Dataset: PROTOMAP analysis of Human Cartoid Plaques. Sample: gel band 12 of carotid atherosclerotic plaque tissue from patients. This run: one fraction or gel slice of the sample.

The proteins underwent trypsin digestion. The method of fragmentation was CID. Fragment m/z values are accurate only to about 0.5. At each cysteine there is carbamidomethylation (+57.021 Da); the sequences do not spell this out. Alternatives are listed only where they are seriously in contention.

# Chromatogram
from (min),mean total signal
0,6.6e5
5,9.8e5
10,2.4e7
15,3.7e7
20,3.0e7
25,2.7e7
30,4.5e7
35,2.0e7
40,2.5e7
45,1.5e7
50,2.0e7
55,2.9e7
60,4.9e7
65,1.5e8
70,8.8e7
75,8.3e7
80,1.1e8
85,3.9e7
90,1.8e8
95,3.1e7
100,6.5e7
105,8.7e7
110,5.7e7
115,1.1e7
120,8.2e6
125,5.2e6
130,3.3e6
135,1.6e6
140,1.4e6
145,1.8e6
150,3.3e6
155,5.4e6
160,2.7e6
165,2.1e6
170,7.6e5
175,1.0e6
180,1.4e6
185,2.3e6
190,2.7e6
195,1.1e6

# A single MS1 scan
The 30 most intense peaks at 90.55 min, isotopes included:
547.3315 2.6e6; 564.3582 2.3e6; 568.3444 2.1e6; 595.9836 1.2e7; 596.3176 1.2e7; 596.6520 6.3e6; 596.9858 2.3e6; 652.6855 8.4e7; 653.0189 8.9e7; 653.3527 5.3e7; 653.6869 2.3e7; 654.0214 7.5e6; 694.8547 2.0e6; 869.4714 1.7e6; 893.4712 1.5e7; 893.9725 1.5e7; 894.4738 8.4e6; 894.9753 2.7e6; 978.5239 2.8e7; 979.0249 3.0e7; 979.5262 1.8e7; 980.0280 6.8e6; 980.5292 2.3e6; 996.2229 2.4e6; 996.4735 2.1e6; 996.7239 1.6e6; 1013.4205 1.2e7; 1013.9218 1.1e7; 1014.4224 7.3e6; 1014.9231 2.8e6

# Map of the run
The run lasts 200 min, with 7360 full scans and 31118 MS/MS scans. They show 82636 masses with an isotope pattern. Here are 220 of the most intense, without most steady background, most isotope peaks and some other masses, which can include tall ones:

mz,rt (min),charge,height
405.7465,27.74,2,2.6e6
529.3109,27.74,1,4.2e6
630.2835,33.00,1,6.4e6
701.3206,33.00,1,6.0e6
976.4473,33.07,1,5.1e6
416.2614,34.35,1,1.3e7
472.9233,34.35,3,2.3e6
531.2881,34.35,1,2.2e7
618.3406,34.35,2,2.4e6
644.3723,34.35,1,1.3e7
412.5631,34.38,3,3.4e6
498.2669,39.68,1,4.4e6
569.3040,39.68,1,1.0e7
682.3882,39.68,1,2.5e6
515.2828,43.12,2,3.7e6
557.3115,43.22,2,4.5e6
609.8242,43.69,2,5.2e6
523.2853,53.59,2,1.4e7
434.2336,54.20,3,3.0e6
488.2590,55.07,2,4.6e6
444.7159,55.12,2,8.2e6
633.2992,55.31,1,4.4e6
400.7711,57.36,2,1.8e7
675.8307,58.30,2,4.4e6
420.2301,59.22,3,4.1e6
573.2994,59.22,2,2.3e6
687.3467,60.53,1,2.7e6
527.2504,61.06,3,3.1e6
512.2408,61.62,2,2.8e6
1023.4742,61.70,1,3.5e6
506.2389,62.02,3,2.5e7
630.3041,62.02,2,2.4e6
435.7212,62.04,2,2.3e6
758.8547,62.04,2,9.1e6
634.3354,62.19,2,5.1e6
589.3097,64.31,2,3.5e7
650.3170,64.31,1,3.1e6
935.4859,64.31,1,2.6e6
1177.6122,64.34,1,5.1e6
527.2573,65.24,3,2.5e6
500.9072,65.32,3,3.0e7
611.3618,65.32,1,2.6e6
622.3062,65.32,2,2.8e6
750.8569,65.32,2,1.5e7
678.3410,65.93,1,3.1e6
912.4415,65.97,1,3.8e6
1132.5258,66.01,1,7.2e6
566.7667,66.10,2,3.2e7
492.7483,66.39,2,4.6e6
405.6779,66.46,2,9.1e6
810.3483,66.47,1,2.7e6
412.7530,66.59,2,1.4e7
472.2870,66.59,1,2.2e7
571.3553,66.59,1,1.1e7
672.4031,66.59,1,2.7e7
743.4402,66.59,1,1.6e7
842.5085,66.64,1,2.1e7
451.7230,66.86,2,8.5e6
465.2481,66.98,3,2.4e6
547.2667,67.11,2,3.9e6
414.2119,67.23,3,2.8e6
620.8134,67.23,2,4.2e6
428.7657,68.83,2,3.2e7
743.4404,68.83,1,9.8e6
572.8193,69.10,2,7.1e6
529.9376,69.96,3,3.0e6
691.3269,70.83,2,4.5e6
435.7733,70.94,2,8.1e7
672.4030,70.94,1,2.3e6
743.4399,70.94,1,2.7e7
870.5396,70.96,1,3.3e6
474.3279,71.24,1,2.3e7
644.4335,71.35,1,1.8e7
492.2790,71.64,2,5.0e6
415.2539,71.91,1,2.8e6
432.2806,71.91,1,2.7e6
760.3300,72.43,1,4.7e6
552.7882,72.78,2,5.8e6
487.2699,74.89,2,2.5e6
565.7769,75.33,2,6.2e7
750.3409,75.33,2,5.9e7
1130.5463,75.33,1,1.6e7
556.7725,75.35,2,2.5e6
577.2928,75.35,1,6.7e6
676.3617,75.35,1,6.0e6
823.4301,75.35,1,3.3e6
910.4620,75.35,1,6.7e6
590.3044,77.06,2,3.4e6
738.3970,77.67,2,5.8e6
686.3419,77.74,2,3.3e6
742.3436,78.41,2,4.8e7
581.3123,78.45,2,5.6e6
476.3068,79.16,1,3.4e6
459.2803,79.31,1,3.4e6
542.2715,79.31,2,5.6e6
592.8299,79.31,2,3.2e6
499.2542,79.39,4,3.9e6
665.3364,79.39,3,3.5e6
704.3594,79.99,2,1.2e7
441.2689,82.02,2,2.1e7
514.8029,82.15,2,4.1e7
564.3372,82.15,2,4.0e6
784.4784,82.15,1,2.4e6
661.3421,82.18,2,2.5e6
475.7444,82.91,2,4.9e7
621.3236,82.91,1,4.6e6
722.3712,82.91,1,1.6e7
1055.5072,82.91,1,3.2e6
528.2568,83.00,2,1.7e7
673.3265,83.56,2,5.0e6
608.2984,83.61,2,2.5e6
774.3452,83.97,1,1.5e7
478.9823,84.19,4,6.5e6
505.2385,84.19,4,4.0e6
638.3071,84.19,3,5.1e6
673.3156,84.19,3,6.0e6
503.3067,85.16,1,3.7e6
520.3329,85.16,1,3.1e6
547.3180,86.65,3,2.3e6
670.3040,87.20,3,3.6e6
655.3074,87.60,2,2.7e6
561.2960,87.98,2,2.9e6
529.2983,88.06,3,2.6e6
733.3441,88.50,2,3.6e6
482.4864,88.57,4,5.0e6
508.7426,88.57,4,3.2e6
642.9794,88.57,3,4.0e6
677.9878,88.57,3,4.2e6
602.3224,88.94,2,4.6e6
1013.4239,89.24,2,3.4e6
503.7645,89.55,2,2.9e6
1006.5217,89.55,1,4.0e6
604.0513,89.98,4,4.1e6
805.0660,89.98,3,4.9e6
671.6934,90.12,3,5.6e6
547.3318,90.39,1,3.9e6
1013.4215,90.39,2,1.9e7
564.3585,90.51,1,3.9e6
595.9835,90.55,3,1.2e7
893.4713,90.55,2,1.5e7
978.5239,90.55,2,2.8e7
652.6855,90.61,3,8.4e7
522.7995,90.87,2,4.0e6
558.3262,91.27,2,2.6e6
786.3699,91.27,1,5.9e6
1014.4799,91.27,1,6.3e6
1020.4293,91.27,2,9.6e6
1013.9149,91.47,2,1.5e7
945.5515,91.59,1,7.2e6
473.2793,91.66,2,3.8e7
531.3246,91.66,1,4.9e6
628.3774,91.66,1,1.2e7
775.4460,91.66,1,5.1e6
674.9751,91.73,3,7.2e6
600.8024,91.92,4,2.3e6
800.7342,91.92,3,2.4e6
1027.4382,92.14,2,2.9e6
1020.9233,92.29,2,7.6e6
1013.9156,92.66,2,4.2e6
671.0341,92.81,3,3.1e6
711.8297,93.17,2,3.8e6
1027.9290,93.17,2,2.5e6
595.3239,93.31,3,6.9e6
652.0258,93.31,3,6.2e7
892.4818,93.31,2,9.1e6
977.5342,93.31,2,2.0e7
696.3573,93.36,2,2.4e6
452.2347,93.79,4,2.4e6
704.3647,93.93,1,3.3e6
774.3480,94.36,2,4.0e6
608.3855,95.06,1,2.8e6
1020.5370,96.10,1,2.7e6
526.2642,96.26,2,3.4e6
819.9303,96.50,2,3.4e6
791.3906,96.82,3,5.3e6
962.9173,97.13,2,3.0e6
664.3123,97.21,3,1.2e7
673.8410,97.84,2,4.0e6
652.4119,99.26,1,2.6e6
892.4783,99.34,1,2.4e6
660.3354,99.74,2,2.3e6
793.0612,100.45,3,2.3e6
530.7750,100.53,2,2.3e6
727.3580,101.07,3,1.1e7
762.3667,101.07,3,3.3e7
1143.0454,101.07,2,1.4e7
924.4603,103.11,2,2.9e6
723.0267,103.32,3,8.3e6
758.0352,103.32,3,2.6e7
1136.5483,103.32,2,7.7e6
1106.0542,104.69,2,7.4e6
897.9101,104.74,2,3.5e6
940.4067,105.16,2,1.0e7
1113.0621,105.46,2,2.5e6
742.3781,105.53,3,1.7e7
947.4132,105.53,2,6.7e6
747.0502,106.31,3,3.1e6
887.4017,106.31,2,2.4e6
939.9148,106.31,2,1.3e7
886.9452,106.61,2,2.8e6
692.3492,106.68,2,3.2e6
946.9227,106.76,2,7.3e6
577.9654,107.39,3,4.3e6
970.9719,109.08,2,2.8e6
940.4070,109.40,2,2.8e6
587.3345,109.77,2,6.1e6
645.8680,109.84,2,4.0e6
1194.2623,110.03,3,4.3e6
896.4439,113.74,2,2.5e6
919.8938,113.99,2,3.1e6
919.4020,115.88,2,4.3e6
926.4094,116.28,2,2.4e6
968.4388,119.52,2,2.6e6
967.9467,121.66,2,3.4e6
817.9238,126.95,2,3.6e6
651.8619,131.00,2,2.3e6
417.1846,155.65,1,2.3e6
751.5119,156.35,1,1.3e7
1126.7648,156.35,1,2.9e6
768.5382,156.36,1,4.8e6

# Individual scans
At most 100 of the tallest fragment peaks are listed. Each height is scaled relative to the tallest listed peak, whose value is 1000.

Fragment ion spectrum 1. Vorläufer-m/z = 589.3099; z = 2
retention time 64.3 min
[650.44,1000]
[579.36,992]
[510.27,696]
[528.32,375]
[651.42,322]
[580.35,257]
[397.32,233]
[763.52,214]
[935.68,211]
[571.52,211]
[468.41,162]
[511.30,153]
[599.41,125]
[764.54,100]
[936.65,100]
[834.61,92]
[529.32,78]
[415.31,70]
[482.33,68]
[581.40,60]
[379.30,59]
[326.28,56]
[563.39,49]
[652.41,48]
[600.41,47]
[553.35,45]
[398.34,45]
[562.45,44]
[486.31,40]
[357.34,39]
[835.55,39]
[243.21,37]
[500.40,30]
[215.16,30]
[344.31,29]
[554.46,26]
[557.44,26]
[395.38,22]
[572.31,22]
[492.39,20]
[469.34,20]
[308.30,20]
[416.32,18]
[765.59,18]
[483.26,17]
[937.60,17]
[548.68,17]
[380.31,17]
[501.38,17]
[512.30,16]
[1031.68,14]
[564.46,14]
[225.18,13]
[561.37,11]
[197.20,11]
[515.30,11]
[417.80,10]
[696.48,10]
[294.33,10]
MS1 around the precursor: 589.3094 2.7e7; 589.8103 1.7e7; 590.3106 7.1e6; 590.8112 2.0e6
Match: EITALAPSTM(+15.99)K (confidence 99%)
Fragment annotation: a2 = 215.16; b2 = 243.21; b3-H2O = 326.28; b3 = 344.31; y3 = 395.38; b4-H2O = 397.32; b4-H2O iso1 = 398.34; b4 = 415.31; b4 iso1 = 416.32; y9 2+ = 468.41; y4 = 482.33; y4 iso1 = 483.26; a5 = 500.40; b5 = 528.32; b5 iso1 = 529.32; a6 = 571.52; y5 = 579.36; b6 = 599.41; b6 iso1 = 600.41; y6 = 650.44; y6 iso1 = 651.42; b7 = 696.48; y7 = 763.52; y7 iso1 = 764.54; y8 = 834.61; y8 iso1 = 835.55; y9 = 935.68; y9 iso1 = 936.65

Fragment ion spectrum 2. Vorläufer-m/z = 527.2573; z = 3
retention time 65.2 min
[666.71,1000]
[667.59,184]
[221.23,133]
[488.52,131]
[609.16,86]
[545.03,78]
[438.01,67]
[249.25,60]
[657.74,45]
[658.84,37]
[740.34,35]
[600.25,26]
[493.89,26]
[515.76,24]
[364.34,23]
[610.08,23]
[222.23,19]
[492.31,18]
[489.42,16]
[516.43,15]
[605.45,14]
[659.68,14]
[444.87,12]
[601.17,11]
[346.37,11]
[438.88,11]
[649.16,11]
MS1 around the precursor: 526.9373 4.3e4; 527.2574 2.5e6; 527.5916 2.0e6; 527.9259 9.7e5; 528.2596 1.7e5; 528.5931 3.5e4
Match: TFDQLTPEESKER (confidence 99%)
Fragment annotation: a2 = 221.23; b2 = 249.25; b3 = 364.34; y7 2+ = 438.01; y8 2+ = 488.52; y12 3+ = 493.89; y9 2+ = 545.03; y10 2+ = 609.16; y11 2+ = 666.71; y12 2+ = 740.34

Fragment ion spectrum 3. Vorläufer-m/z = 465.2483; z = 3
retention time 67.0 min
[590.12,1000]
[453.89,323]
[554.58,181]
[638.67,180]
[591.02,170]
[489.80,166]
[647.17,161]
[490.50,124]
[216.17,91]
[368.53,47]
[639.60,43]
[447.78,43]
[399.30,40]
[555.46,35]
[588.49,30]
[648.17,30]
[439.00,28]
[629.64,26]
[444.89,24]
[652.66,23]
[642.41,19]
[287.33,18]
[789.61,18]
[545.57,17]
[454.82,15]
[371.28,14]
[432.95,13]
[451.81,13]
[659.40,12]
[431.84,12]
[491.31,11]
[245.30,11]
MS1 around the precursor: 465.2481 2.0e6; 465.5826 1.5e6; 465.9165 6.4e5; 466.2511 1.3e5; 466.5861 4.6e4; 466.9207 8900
Match: TNAENEFVTIKK (confidence 99%)
Fragment annotation: b2 = 216.17; y6 2+ = 368.53; b4-NH3 = 399.30; y8 2+ = 489.80; y9 2+ = 554.58; y5 = 588.49; y10 2+ = 590.12; y11 2+ = 647.17; b6 = 659.40

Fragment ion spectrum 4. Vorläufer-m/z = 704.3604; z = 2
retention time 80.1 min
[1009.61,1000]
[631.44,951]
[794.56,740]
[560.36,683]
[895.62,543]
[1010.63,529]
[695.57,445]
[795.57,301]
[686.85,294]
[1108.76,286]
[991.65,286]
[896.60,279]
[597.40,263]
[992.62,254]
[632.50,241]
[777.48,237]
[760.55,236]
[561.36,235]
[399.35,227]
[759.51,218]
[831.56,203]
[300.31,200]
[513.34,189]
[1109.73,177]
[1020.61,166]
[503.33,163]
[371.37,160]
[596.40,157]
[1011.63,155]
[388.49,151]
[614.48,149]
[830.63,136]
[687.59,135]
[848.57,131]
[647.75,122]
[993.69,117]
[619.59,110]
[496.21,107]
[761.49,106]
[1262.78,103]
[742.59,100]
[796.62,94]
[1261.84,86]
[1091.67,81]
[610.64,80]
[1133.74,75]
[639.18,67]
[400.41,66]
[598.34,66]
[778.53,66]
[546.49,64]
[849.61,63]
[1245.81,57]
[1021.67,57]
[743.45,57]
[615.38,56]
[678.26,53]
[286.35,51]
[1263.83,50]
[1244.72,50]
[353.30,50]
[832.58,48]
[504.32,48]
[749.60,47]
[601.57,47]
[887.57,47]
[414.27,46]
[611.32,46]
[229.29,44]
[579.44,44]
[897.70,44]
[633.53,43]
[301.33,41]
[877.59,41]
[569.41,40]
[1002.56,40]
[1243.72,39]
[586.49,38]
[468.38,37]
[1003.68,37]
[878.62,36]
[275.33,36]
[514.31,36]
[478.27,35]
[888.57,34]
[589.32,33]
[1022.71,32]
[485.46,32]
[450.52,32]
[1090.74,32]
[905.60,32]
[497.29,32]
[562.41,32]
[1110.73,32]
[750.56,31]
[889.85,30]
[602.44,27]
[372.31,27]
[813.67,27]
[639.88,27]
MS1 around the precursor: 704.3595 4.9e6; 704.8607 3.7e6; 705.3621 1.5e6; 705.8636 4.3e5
Match: LGEVNTYAGDLQK (confidence 99%)
Fragment annotation: y2 = 275.33; b3 = 300.31; a4 or y3-NH3 = 371.37; y3 = 388.49; b4 = 399.35; b4 iso1 = 400.41; y4 = 503.33; y4 iso1 = 504.32; b5 = 513.34; b5 iso1 = 514.31; y5 = 560.36; y5 iso1 = 561.36; b6-H2O = 596.40; b6-NH3 = 597.40; b6-NH3 iso1 = 598.34; b6 = 614.48; b6 iso1 = 615.38; y11 2+ = 619.59; y6 = 631.44; y6 iso1 = 632.50; prec-H2O 2+ = 695.57; b7-H2O = 759.51; b7-NH3 = 760.55; b7-NH3 iso1 = 761.49; b7 = 777.48; b7 iso1 = 778.53; y7 = 794.56; y7 iso1 = 795.57; b8-NH3 = 831.56; b8-NH3 iso1 = 832.58; b8 = 848.57; b8 iso1 = 849.61; b9-H2O = 887.57; y8 = 895.62; y8 iso1 = 896.60; b9 = 905.60; y9-H2O = 991.65; b10-H2O = 1002.56; y9 = 1009.61; y9 iso1 = 1010.63; b10 = 1020.61; b10 iso1 = 1021.67; y10-H2O = 1090.74; y10-NH3 = 1091.67; y10 = 1108.76; y10 iso1 = 1109.73; b11 = 1133.74; b12-H2O = 1243.72; b12-NH3 = 1244.72; b12 = 1261.84

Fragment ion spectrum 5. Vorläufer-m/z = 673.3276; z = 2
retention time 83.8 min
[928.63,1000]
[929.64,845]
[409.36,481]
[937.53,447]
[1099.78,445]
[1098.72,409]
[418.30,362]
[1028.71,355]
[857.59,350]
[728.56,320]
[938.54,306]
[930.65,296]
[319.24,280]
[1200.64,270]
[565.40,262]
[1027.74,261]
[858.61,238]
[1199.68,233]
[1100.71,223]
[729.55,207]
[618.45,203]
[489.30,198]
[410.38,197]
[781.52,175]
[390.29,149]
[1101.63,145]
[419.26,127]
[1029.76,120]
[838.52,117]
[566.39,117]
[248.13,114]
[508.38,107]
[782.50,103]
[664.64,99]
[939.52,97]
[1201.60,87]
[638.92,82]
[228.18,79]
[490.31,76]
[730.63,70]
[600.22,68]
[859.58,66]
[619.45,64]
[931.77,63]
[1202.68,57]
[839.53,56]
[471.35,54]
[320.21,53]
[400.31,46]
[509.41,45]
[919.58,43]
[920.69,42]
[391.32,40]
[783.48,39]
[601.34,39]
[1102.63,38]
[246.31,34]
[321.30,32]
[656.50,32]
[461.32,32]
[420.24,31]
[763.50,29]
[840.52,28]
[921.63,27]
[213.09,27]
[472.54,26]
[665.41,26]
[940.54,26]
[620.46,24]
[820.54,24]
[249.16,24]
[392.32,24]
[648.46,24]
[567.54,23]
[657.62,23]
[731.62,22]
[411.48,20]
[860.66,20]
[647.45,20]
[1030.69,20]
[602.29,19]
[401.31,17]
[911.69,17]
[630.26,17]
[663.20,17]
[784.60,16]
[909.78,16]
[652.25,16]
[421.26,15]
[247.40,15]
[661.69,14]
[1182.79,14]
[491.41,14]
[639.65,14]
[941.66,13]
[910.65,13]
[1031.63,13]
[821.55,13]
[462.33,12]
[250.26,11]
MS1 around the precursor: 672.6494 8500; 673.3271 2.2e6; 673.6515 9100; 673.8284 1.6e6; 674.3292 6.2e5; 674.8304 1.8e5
Match: SCAVAEYGVYVK (confidence 99%)
Fragment annotation: y2 = 246.31; b2 = 248.13; b3 = 319.24; a4 = 390.29; b4-H2O = 400.31; b4-H2O iso1 = 401.31; y3 = 409.36; b4 = 418.30; b4 iso1 = 419.26; a5 = 461.32; b5-H2O = 471.35; b5 = 489.30; b5 iso1 = 490.31; y4 = 508.38; y4 iso1 = 509.41; y5 = 565.40; y5 iso1 = 566.39; b6 = 618.45; b6 iso1 = 619.45; prec-H2O 2+ = 664.64; y6 = 728.56; b7-H2O = 763.50; b7 = 781.52; b7 iso1 = 782.50; b8-H2O = 820.54; b8-H2O iso1 = 821.55; b8 = 838.52; y7 = 857.59; y7 iso1 = 858.61; b9-H2O = 919.58; y8 = 928.63; b9 = 937.53; b9 iso1 = 938.54; y9 = 1027.74; y10 = 1098.72; b11 = 1199.68

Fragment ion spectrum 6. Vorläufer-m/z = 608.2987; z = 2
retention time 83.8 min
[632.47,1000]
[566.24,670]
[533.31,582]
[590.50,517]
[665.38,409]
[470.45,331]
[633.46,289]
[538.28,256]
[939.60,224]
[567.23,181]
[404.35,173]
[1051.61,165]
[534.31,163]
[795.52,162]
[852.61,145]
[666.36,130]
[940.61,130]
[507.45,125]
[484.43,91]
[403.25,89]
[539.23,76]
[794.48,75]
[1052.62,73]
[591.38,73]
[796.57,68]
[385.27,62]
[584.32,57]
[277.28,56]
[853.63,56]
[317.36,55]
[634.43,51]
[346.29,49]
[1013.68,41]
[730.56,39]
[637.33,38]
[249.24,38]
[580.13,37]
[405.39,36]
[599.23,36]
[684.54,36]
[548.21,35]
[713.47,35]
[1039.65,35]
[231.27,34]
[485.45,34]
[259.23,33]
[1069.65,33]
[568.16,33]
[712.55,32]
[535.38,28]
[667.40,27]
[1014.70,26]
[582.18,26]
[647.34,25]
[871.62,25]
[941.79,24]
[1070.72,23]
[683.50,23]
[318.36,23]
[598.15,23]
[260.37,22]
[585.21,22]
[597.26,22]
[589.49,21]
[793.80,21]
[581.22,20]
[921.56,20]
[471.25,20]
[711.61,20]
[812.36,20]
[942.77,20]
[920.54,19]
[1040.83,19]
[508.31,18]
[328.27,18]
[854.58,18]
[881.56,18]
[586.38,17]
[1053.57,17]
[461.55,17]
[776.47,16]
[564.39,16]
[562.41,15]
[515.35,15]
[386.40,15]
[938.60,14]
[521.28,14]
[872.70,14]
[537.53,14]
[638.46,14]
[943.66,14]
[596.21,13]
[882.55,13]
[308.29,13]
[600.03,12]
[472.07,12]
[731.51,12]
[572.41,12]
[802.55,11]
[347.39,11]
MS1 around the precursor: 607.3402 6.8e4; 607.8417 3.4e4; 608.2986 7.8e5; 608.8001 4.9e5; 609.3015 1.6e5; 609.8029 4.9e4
Match: EFSGYVESGLK (confidence 99%)
Fragment annotation: a2 = 249.24; b2-H2O = 259.23; b2 = 277.28; y3 = 317.36; b3-H2O = 346.29; b4-H2O = 403.25; y4 = 404.35; y4 iso1 = 405.39; y9 2+ = 470.45; y5 = 533.31; y5 iso1 = 534.31; b5-H2O = 566.24; b5-H2O iso1 = 567.23; b5 = 584.32; b5 iso1 = 585.21; y6 = 632.47; y6 iso1 = 633.46; b6-H2O = 665.38; b6-H2O iso1 = 666.36; b6 = 683.50; b7-H2O = 794.48; y7 = 795.52; y7 iso1 = 796.57; y8 = 852.61; y8 iso1 = 853.63; y9-H2O = 921.56; y9 = 939.60; y9 iso1 = 940.61; b10-H2O = 1051.61; b10-H2O iso1 = 1052.62

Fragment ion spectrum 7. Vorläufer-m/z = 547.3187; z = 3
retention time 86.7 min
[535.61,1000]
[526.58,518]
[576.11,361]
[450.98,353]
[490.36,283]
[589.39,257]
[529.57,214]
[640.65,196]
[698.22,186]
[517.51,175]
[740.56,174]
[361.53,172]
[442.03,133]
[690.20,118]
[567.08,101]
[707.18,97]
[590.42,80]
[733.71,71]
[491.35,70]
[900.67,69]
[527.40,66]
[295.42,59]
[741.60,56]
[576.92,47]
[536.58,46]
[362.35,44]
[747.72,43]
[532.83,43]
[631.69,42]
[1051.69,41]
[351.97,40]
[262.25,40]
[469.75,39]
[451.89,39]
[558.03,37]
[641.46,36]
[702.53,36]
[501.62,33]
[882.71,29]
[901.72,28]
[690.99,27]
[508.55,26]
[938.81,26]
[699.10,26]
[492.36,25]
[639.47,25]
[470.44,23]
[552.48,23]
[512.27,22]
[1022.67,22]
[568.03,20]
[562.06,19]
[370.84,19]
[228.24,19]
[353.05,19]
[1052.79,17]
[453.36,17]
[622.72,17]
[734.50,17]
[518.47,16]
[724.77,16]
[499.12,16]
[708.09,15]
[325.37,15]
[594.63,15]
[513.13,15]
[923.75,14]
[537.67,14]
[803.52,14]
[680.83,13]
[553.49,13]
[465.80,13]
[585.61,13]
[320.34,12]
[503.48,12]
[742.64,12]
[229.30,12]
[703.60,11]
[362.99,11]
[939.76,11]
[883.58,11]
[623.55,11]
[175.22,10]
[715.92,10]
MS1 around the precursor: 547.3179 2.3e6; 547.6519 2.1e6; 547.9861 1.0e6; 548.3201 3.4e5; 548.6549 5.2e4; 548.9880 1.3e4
Match: KVPQVSTPTLVEVSR (confidence 99%)
Fragment annotation: y2 = 262.25; y5 2+ = 295.42; y6 2+ = 351.97; y8-H2O 2+ = 442.03; y8 2+ = 450.98; y4 = 490.36; y4 iso1 = 491.35; y9 2+ = 501.62; b10-H2O 2+ = 517.51; b10 2+ = 526.58; b5 = 552.48; b11-H2O 2+ = 567.08; b11 2+ = 576.11; y5 = 589.39; y5 iso1 = 590.42; b6 = 639.47; b12 2+ = 640.65; b13 2+ = 690.20; y13-H2O 2+ = 698.22; y6 = 702.53; y6 iso1 = 703.60; y13 2+ = 707.18; b14 2+ = 733.71; b7 = 740.56; b7 iso1 = 741.60; y8 = 900.67; y8 iso1 = 901.72; b10 = 1051.69; b10 iso1 = 1052.79

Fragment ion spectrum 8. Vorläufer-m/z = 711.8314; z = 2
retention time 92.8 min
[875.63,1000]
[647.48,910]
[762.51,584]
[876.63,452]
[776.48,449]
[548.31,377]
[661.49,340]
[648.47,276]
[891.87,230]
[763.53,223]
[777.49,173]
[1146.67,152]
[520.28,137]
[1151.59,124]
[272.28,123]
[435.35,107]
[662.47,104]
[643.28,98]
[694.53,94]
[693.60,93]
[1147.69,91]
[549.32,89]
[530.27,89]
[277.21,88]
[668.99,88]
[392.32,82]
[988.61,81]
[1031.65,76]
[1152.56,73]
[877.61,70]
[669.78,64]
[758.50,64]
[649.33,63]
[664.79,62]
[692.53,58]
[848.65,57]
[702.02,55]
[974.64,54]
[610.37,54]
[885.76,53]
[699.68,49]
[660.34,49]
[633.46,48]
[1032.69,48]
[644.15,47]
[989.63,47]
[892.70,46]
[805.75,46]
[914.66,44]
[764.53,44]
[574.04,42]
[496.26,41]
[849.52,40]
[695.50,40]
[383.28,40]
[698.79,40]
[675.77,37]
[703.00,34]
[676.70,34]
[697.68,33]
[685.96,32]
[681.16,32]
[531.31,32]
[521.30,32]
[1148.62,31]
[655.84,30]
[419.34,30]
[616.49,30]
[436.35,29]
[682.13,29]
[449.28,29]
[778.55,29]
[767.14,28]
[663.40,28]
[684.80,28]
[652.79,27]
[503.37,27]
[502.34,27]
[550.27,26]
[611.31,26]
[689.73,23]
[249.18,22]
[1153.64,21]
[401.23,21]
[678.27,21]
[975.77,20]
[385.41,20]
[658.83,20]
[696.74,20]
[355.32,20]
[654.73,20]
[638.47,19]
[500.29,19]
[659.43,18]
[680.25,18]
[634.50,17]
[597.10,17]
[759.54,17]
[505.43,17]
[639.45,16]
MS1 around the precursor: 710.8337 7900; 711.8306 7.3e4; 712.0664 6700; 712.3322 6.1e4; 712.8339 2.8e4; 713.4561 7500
Match: FEDGVLDPDYPR (confidence 99%)
Fragment annotation: a2 = 249.18; y2 = 272.28; b2 = 277.21; b3 = 392.32; y3 = 435.35; y3 iso1 = 436.35; b4 = 449.28; a5 = 520.28; b5-H2O = 530.27; b5-H2O iso1 = 531.31; b5 = 548.31; b5 iso1 = 549.32; a6 = 633.46; y5 = 647.48; y5 iso1 = 648.47; b6 = 661.49; b6 iso1 = 662.47; b7-H2O = 758.50; b7-H2O iso1 = 759.54; y6 = 762.51; y6 iso1 = 763.53; b7 = 776.48; b7 iso1 = 777.49; y7 = 875.63; y7 iso1 = 876.63; y8 = 974.64; y8 iso1 = 975.77; b9 = 988.61; b9 iso1 = 989.63; y9 = 1031.65; y9 iso1 = 1032.69; y10 = 1146.67; y10 iso1 = 1147.69; b10 = 1151.59; b10 iso1 = 1152.56

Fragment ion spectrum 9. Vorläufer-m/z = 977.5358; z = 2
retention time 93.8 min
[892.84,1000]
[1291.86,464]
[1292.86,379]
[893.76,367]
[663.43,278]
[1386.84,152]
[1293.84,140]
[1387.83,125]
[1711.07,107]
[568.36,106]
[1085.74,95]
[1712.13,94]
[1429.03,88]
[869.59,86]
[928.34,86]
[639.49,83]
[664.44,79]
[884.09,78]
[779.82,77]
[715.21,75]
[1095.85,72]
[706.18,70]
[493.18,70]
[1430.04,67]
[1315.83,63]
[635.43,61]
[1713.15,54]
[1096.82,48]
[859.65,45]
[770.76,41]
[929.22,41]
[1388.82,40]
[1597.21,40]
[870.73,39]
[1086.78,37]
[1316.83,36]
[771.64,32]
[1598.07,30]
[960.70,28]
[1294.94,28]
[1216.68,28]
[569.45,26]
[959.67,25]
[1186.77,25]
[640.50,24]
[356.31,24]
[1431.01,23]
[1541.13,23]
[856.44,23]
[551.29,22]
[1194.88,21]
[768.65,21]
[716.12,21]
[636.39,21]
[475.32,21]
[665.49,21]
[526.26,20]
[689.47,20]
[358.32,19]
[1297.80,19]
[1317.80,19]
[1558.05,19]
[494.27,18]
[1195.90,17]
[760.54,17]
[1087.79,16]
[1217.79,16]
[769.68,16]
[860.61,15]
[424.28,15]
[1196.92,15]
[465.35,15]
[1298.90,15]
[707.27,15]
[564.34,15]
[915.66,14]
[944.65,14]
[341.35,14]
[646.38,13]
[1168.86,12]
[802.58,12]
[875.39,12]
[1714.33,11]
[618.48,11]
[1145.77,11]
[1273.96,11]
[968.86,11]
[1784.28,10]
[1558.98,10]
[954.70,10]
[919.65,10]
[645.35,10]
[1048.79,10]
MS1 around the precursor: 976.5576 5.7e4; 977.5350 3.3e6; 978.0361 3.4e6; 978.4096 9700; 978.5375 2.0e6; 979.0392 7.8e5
Match: VAPEEHPVLLTEAPLNPK (confidence 99%)
Fragment annotation: y3 = 358.32; b5 = 526.26; y5 = 568.36; y5 iso1 = 569.45; a6 = 635.43; y6 = 639.49; y6 iso1 = 640.50; b6 = 663.43; b6 iso1 = 664.44; y13 2+ = 715.21; y7 = 768.65; b8 = 859.65; b8 iso1 = 860.61; y8 = 869.59; y8 iso1 = 870.73; y16 2+ = 892.84; y17 2+ = 928.34; b10 = 1085.74; b10 iso1 = 1086.78; y10 = 1095.85; y10 iso1 = 1096.82; b11 = 1186.77; y11 = 1194.88; y11 iso1 = 1195.90; y12 = 1291.86; y12 iso1 = 1292.86; b12 = 1315.83; b12 iso1 = 1316.83; b13 = 1386.84; b13 iso1 = 1387.83; y13 = 1429.03; y13 iso1 = 1430.04; b16 = 1711.07; b16 iso1 = 1712.13

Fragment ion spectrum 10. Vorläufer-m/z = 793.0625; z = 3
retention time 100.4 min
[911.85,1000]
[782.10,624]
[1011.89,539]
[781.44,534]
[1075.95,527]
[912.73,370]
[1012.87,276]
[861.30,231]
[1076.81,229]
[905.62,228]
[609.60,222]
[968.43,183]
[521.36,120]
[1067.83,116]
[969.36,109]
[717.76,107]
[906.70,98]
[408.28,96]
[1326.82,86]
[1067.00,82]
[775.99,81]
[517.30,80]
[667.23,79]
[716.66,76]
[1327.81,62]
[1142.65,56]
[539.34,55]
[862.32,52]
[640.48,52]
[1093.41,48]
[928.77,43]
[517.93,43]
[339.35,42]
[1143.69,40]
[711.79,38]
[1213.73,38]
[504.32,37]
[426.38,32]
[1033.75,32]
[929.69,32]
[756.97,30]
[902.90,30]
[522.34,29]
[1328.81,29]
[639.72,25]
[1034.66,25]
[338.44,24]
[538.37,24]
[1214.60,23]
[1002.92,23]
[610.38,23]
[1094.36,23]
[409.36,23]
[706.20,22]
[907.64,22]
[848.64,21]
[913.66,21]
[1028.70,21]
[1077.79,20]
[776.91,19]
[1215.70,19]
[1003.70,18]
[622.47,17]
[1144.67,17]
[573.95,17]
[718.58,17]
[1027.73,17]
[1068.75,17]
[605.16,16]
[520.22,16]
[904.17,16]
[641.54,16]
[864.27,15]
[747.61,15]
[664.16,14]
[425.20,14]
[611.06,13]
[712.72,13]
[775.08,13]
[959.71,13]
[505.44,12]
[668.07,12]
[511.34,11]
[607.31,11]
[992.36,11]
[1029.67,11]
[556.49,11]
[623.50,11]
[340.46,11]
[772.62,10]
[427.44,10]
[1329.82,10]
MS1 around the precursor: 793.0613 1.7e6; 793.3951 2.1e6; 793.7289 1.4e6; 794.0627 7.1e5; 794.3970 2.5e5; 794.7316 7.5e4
Match: QVQSLTCEVDALKGTNESLER (confidence 99%)
Fragment annotation: y4 = 504.32; y4 iso1 = 505.44; y9 2+ = 517.30; y14 3+ = 521.36; b5-H2O = 538.37; b5-NH3 = 539.34; y11 2+ = 609.60; y13 2+ = 716.66; y19 3+ = 717.76; y15 2+ = 861.30; y8 = 905.62; y8 iso1 = 906.70; y16 2+ = 911.85; y17 2+ = 968.43; y18 2+ = 1011.89; y19-NH3 2+ or y19-H2O 2+ = 1067.00; y19 2+ = 1075.95

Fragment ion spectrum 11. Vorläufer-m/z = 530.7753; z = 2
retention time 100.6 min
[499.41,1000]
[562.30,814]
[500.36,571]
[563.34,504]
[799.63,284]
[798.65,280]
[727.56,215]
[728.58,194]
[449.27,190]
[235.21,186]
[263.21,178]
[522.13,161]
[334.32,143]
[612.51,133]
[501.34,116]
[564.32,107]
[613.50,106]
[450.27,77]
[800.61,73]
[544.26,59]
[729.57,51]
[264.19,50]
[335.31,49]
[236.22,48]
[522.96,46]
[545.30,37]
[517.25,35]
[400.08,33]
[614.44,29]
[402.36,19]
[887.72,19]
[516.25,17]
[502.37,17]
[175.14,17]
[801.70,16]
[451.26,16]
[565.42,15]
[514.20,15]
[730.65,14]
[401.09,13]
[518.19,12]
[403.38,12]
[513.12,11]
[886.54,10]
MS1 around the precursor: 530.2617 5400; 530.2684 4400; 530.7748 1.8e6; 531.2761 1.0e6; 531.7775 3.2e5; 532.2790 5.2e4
Match: DFADIPNLR (confidence 99%)
Fragment annotation: a2 = 235.21; b2 = 263.21; b3 = 334.32; y7 2+ = 400.08; y3 = 402.36; b4 = 449.27; b4 iso1 = 450.27; y4 = 499.41; prec-H2O 2+ = 522.13; b5-H2O = 544.26; b5 = 562.30; y5 = 612.51; y6 = 727.56; y7 = 798.65; b8 = 886.54

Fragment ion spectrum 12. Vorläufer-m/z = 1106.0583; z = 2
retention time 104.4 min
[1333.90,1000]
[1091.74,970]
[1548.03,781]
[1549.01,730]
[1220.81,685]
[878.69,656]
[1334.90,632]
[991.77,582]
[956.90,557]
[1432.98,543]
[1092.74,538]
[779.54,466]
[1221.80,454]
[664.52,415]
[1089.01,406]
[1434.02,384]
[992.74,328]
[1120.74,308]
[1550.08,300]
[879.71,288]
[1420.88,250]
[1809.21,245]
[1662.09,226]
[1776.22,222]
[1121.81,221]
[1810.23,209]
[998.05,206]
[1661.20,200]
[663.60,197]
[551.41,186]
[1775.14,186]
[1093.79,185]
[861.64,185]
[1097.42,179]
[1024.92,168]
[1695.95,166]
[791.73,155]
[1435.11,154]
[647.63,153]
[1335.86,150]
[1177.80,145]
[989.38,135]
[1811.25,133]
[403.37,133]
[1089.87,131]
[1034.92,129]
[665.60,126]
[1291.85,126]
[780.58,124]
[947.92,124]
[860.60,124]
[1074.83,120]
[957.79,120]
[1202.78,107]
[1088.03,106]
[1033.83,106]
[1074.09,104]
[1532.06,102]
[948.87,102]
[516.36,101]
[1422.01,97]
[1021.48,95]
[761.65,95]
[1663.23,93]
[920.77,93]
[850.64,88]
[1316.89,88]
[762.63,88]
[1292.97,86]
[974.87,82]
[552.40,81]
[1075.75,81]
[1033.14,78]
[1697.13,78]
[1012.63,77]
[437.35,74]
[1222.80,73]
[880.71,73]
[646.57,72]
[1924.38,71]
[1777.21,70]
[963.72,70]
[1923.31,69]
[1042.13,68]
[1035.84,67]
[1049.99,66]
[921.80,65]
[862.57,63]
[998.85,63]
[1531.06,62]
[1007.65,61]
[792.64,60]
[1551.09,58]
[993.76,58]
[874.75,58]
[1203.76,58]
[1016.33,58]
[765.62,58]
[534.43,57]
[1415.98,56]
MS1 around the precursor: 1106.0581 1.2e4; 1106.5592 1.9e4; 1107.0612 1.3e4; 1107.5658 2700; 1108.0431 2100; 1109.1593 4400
Match: LGEHNIDVLEGNEQFINAAK (confidence 99%)
Fragment annotation: y4 = 403.37; b4 = 437.35; b5-NH3 = 534.43; b5 = 551.41; b5 iso1 = 552.40; b6-NH3 = 647.63; y6 = 663.60; b6 = 664.52; b6 iso1 = 665.60; b7-H2O = 761.65; y14-H2O 2+ = 765.62; b7 = 779.54; b7 iso1 = 780.58; y7 = 791.73; y7 iso1 = 792.64; a8 = 850.64; b8-H2O = 860.60; b8-NH3 = 861.64; b8-NH3 iso1 = 862.57; b8 = 878.69; b8 iso1 = 879.71; y8 = 920.77; y8 iso1 = 921.80; y17 2+ = 956.90; a9 = 963.72; b9 = 991.77; b9 iso1 = 992.74; y18 2+ = 1021.48; y19 2+ = 1049.99; y10 = 1091.74; y10 iso1 = 1092.74; prec-H2O 2+ = 1097.42; b10 = 1120.74; b10 iso1 = 1121.81; b11 = 1177.80; y11-H2O = 1202.78; y11 = 1220.81; y11 iso1 = 1221.80; b12 = 1291.85; b12 iso1 = 1292.97; y12-NH3 = 1316.89; y12 = 1333.90; y12 iso1 = 1334.90; y13-NH3 = 1415.98; b13 = 1420.88; b13 iso1 = 1422.01; y13 = 1432.98; y13 iso1 = 1434.02; y14 = 1548.03; y15 = 1661.20; y15 iso1 = 1662.09; b15 = 1695.95; b15 iso1 = 1697.13; y16 = 1775.14; y16 iso1 = 1776.22; b16 = 1809.21; b16 iso1 = 1810.23; b17 = 1923.31; b17 iso1 = 1924.38

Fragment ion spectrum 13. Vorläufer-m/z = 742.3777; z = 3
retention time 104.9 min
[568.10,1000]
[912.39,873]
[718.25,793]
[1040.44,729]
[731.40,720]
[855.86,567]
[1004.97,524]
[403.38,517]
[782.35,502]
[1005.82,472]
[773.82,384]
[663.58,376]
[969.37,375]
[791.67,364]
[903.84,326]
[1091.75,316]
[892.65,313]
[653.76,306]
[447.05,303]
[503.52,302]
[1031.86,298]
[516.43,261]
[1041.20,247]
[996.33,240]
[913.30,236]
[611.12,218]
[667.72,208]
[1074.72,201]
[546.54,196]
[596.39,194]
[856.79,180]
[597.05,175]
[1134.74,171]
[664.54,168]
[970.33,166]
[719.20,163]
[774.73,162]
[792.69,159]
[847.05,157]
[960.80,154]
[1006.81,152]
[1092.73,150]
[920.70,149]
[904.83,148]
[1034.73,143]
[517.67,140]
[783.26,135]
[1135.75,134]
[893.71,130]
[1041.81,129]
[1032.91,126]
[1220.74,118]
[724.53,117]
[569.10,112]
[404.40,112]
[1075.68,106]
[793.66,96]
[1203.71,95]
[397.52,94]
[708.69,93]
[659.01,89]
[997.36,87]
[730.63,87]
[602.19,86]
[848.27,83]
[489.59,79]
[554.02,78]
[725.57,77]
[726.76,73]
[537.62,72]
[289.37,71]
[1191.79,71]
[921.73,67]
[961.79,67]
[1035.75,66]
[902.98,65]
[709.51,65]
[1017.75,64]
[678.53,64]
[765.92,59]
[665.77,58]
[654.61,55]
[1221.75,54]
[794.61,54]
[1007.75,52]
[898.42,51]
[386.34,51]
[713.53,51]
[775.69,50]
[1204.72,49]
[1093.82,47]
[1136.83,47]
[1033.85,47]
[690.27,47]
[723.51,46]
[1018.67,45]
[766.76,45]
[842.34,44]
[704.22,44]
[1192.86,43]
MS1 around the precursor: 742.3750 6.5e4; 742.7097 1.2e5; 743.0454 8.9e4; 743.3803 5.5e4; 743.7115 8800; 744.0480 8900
Match: LGEHNIEVLEGNEQFINAAK (confidence 99%)
Fragment annotation: y3 = 289.37; y4-NH3 = 386.34; b7 2+ = 397.52; y4 = 403.38; y4 iso1 = 404.40; b8 2+ = 447.05; b9 2+ = 503.52; y5 = 516.43; y10 2+ = 546.54; b10 2+ = 568.10; b11 2+ = 596.39; y11 2+ = 611.12; b12 2+ = 653.76; y6 = 663.58; y12 2+ = 667.72; b13 2+ = 718.25; b14 2+ = 782.35; y7 = 791.67; y7 iso1 = 792.69; b15 2+ = 855.86; b8 = 892.65; b8 iso1 = 893.71; b16 2+ = 912.39; y8 = 920.70; y8 iso1 = 921.73; b17 2+ = 969.37; b18 2+ = 1004.97; y9-NH3 = 1017.75; y9-NH3 iso1 = 1018.67; y9 = 1034.73; y9 iso1 = 1035.75; b19 2+ = 1040.44; y10-NH3 = 1074.72; y10-NH3 iso1 = 1075.68; y10 = 1091.75; y10 iso1 = 1092.73; b10 = 1134.74; b10 iso1 = 1135.75; b11 = 1191.79; b11 iso1 = 1192.86; y11-NH3 = 1203.71; y11-NH3 iso1 = 1204.72; y11 = 1220.74; y11 iso1 = 1221.75

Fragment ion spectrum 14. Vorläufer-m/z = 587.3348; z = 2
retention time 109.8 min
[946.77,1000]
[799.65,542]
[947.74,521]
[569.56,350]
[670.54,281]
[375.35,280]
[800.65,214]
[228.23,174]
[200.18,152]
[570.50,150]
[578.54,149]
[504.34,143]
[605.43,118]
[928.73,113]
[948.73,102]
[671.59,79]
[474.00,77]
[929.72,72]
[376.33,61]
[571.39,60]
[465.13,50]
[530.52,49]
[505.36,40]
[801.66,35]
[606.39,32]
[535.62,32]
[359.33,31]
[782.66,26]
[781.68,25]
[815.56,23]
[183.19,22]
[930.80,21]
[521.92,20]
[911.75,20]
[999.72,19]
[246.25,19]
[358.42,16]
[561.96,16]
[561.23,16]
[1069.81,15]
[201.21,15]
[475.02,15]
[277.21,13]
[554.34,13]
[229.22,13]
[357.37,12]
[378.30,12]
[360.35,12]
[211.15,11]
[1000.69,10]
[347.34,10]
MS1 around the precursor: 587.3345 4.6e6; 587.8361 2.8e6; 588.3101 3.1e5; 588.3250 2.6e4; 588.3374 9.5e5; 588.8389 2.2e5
Match: NLFETPILAR (confidence 99%)
Fragment annotation: a2 = 200.18; b2 = 228.23; y2 = 246.25; a3 = 347.34; b3-H2O = 357.37; y3 = 359.33; b3 = 375.35; b3 iso1 = 376.33; y8 2+ = 474.00; b4 = 504.34; b4 iso1 = 505.36; y9 2+ = 530.52; y5 = 569.56; y5 iso1 = 570.50; prec-H2O 2+ = 578.54; b5 = 605.43; b5 iso1 = 606.39; y6 = 670.54; y6 iso1 = 671.59; y7-H2O = 781.68; y7-NH3 = 782.66; y7 = 799.65; y7 iso1 = 800.65; b7 = 815.56; b8-NH3 = 911.75; b8 = 928.73; y8 = 946.77; y8 iso1 = 947.74; b9 = 999.72; b9 iso1 = 1000.69

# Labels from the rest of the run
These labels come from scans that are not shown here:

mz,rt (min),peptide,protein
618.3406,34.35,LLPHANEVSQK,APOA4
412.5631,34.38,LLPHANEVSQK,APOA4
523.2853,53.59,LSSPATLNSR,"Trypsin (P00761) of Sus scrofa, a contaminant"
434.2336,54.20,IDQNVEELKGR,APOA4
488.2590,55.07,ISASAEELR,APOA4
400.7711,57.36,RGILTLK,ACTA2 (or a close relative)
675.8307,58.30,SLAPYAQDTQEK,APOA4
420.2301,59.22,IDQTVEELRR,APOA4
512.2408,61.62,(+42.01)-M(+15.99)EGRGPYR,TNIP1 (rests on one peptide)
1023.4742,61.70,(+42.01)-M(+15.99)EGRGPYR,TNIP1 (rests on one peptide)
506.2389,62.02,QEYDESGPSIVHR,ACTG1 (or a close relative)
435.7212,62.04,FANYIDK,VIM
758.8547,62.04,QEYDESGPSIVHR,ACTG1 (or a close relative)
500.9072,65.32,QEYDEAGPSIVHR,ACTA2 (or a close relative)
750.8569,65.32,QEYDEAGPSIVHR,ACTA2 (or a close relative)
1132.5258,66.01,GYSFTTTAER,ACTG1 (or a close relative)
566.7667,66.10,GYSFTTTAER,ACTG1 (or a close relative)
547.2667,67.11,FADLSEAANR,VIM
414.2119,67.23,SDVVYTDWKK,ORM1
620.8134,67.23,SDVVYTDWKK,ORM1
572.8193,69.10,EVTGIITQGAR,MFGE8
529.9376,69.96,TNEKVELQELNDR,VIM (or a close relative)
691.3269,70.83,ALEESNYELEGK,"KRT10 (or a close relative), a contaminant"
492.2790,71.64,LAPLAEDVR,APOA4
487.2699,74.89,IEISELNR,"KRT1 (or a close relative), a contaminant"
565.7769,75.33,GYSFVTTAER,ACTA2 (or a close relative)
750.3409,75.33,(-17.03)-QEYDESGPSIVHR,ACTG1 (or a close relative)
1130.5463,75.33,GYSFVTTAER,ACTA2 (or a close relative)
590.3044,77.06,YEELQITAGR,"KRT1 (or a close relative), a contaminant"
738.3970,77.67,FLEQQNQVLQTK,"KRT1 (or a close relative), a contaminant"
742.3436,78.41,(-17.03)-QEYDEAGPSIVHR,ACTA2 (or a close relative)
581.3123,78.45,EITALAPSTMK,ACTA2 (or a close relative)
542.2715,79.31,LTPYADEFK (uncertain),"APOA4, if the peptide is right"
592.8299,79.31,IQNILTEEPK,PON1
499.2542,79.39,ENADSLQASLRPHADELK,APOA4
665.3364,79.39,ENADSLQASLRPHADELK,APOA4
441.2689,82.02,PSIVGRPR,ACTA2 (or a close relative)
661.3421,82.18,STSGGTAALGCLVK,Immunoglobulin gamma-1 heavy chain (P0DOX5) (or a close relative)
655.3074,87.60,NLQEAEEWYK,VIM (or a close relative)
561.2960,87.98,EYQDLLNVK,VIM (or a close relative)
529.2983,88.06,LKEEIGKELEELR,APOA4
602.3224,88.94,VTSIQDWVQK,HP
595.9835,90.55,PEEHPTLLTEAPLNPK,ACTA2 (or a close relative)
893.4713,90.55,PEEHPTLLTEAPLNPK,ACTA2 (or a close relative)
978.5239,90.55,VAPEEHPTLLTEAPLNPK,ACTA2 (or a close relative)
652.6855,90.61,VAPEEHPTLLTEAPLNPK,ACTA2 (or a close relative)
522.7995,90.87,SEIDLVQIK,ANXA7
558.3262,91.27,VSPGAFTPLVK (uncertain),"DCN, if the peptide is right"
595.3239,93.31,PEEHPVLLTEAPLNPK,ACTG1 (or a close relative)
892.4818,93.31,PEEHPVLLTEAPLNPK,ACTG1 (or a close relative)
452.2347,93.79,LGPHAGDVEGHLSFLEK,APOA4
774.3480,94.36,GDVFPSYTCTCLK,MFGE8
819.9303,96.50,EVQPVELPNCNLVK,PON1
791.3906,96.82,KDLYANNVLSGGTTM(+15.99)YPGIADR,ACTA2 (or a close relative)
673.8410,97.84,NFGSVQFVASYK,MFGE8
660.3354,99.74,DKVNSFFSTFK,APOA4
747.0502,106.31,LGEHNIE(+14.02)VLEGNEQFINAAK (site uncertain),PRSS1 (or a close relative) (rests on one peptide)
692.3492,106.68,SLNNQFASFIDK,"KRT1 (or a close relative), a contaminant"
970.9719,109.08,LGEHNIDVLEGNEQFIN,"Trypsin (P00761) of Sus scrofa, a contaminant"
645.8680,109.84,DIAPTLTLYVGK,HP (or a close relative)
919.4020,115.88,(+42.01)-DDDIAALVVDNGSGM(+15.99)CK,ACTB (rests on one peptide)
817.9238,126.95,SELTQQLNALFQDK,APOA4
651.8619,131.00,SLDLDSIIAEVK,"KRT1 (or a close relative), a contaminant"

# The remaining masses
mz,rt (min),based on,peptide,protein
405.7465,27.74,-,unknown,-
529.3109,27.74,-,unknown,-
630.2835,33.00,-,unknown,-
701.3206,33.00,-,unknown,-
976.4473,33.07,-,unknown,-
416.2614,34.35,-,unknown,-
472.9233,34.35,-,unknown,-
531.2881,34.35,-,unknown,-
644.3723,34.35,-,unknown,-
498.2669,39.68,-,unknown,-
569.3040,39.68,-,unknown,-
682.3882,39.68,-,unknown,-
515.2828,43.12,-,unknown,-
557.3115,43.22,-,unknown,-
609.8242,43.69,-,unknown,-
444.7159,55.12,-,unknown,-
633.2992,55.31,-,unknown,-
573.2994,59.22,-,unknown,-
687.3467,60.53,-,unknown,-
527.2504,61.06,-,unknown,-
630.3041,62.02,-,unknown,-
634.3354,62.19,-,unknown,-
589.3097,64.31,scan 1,EITALAPSTM(+15.99)K,ACTA2 (or a close relative)
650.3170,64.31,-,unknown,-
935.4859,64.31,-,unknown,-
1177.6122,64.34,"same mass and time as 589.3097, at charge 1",EITALAPSTM(+15.99)K,ACTA2 (or a close relative)
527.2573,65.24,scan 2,TFDQLTPEESKER,CALU
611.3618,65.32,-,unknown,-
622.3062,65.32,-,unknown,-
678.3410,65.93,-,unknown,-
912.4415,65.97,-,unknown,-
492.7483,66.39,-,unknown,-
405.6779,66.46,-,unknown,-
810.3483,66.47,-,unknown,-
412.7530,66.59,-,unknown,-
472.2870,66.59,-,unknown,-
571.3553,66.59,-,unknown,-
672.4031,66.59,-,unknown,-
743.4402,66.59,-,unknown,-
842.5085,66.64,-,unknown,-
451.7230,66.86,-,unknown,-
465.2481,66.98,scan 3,TNAENEFVTIKK,"KRT1 (or a close relative), a contaminant"
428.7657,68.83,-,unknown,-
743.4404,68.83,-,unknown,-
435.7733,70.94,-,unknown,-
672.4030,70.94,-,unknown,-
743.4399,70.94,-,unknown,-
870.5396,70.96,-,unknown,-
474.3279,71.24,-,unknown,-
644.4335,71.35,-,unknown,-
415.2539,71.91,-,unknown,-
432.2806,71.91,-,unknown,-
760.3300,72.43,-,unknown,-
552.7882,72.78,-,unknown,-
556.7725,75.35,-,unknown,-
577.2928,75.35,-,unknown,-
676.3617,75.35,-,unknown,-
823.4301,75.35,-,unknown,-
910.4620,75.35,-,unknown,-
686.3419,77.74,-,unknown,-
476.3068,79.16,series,"likely a PEG-type polymer or detergent, in a series 44.026 Da apart in neutral mass",-
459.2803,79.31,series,"likely a PEG-type polymer or detergent, in a series 44.026 Da apart in neutral mass",-
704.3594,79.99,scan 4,LGEVNTYAGDLQK,APOA4
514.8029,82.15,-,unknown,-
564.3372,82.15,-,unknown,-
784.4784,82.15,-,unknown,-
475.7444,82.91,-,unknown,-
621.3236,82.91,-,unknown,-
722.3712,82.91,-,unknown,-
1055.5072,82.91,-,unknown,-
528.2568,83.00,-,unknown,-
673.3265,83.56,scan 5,SCAVAEYGVYVK,HP (or a close relative)
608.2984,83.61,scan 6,EFSGYVESGLK,ANXA7
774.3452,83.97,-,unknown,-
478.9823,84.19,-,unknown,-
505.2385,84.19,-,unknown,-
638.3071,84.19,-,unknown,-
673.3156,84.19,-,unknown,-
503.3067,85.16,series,"likely a PEG-type polymer or detergent, in a series 44.026 Da apart in neutral mass",-
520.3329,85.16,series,"likely a PEG-type polymer or detergent, in a series 44.026 Da apart in neutral mass",-
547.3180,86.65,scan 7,KVPQVSTPTLVEVSR,ALB
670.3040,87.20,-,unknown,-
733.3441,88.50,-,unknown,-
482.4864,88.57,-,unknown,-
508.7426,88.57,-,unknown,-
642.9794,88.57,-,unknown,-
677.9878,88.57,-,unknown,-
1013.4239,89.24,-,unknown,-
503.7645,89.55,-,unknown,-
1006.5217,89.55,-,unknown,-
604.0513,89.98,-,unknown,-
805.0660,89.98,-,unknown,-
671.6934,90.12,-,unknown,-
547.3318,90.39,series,"likely a PEG-type polymer or detergent, in a series 44.026 Da apart in neutral mass",-
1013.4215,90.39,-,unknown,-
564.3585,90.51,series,"likely a PEG-type polymer or detergent, in a series 44.026 Da apart in neutral mass",-
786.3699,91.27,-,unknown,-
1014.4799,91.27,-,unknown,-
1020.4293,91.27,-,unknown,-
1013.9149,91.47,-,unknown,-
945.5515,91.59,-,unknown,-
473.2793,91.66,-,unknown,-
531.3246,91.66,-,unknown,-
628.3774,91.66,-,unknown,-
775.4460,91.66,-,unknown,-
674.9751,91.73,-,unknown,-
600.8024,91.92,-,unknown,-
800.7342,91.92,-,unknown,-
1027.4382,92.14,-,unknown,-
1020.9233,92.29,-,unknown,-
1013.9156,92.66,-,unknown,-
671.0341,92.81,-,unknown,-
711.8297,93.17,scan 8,FEDGVLDPDYPR,VTN
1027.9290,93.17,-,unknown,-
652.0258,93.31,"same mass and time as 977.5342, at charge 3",VAPEEHPVLLTEAPLNPK,ACTG1 (or a close relative)
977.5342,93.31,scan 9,VAPEEHPVLLTEAPLNPK,ACTG1 (or a close relative)
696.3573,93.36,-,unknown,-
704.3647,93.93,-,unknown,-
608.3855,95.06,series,"likely a PEG-type polymer or detergent, in a series 44.026 Da apart in neutral mass",-
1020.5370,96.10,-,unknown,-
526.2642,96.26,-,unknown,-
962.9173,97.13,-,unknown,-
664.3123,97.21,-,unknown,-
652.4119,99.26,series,"likely a PEG-type polymer or detergent, in a series 44.026 Da apart in neutral mass",-
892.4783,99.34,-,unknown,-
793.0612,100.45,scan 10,QVQSLTCEVDALKGTNESLER,VIM
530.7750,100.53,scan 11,DFADIPNLR,OGN
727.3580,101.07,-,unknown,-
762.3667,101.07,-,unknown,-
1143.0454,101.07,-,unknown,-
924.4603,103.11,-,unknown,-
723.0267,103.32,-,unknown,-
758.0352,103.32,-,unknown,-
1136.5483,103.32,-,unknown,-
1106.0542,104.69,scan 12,LGEHNIDVLEGNEQFINAAK,"Trypsin (P00761) of Sus scrofa, a contaminant"
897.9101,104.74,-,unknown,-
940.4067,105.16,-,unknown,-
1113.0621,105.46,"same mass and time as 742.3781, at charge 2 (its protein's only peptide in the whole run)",LGEHNIEVLEGNEQFINAAK,PRSS1 (or a close relative) (rests on one peptide)
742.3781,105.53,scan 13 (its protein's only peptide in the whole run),LGEHNIEVLEGNEQFINAAK,PRSS1 (or a close relative) (rests on one peptide)
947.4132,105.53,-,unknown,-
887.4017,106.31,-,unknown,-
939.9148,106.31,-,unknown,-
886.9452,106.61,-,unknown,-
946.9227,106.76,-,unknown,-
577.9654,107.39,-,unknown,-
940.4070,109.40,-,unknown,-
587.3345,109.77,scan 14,NLFETPILAR,MFGE8
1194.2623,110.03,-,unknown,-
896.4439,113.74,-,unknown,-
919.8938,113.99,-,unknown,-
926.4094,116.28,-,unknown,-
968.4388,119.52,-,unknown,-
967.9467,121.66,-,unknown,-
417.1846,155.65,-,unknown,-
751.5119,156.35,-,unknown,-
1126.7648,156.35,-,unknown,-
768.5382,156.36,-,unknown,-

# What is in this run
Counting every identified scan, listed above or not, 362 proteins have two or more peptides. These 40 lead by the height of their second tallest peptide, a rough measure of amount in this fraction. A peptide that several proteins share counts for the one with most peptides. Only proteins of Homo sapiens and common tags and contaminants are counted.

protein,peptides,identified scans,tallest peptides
"Actin, aortic smooth muscle (ACTA2, P62736)",71,813,1.1e8 8.4e7 6.2e7
"Actin, cytoplasmic 2 (ACTG1, P63261)",24,173,6.2e7 5.9e7 3.2e7
"Trypsin (P00761, Sus scrofa), a common contaminant",20,132,7.6e7 3.1e7 1.4e7
"Lactadherin (MFGE8, Q08431)",25,99,7.1e6 6.1e6 4.0e6
"Apolipoprotein A-IV (APOA4, P06727)",42,285,1.2e7 5.8e6 5.6e6
"Haptoglobin (HP, P00738)",24,104,5.0e6 4.6e6 4.0e6
"Keratin, type II cytoskeletal 1 (KRT1, P04264), a common contaminant",38,246,5.8e6 3.4e6 3.2e6
"Serum paraoxonase/arylesterase 1 (PON1, P27169)",12,35,3.4e6 3.2e6 1.4e6
"Vimentin (VIM, P08670)",41,181,3.9e6 3.0e6 2.9e6
"Vitronectin (VTN, P04004)",12,43,3.8e6 2.7e6 5.7e5
"Annexin A7 (ANXA7, P20073)",16,82,4.0e6 2.5e6 2.2e6
"Albumin (ALB, P02768)",44,401,4.1e6 2.3e6 2.2e6
"Mimecan (OGN, P20774)",11,36,2.3e6 2.1e6 1.3e6
"Alpha-1-acid glycoprotein 1 (ORM1, P02763)",10,31,4.2e6 2.1e6 1.9e6
"Keratin, type I cytoskeletal 10 (KRT10, P13645), a common contaminant",31,123,4.5e6 1.9e6 1.6e6
Immunoglobulin gamma-1 heavy chain (P0DOX5),10,34,2.5e6 1.7e6 1.0e6
"Clusterin (CLU, P10909)",15,39,1.8e6 1.6e6 9.1e5
"Lumican (LUM, P51884)",12,33,1.7e6 1.6e6 1.0e6
"Phosphoglycerate kinase 1 (PGK1, P00558)",20,92,2.0e6 1.3e6 1.1e6
"Keratin, type I cytoskeletal 16 (KRT16, P08779), a common contaminant",26,83,1.1e6 1.1e6 5.2e5
"Tripeptidyl-peptidase 1 (TPP1, O14773)",4,14,1.2e6 1.1e6 5.5e5
"Biglycan (BGN, P21810)",11,45,1.7e6 1.0e6 9.5e5
"Decorin (DCN, P07585)",10,43,2.6e6 1.0e6 6.5e5
"Immunoglobulin heavy constant mu (IGHM, P01871)",7,36,1.3e6 9.2e5 5.4e5
"Alpha-1-antitrypsin (SERPINA1, P01009)",16,43,9.4e5 9.1e5 8.6e5
"Keratin, type I cytoskeletal 18 (KRT18, P05783)",18,63,1.1e6 8.9e5 5.1e5
"Elongation factor 1-alpha 1 (EEF1A1, P68104) (or a close relative)",10,26,2.1e6 8.9e5 7.7e5
"Fumarate hydratase, mitochondrial (FH, P07954)",11,30,1.1e6 8.8e5 1.9e5
"Serpin H1 (SERPINH1, P50454)",17,38,1.1e6 8.4e5 7.5e5
"Periostin (POSTN, Q15063)",25,67,1.2e6 8.2e5 6.8e5
"Ribonuclease inhibitor (RNH1, P13489)",16,41,1.4e6 8.2e5 8.0e5
"Endoplasmic reticulum resident protein 44 (ERP44, Q9BS26)",11,28,9.4e5 8.0e5 7.8e5
"Immunoglobulin heavy constant alpha 1 (IGHA1, P01876)",9,26,1.3e6 7.6e5 4.1e5
"Versican core protein (VCAN, P13611)",8,22,9.2e5 7.6e5 7.2e5
"Caldesmon (CALD1, Q05682)",22,48,8.1e5 7.1e5 7.0e5
"Filamin-A (FLNA, P21333)",25,39,9.5e5 7.0e5 1.9e5
"Heterogeneous nuclear ribonucleoprotein K (HNRNPK, P61978)",6,13,9.6e5 7.0e5 2.5e4
"Complement factor H-related protein 1 (CFHR1, Q03591)",8,36,6.5e5 6.4e5 3.8e5
"Elongation factor Tu, mitochondrial (TUFM, P49411)",13,24,6.2e5 6.1e5 2.2e5
"EGF-containing fibulin-like extracellular matrix protein 1 (EFEMP1, Q12805)",16,59,7.3e5 6.0e5 3.8e5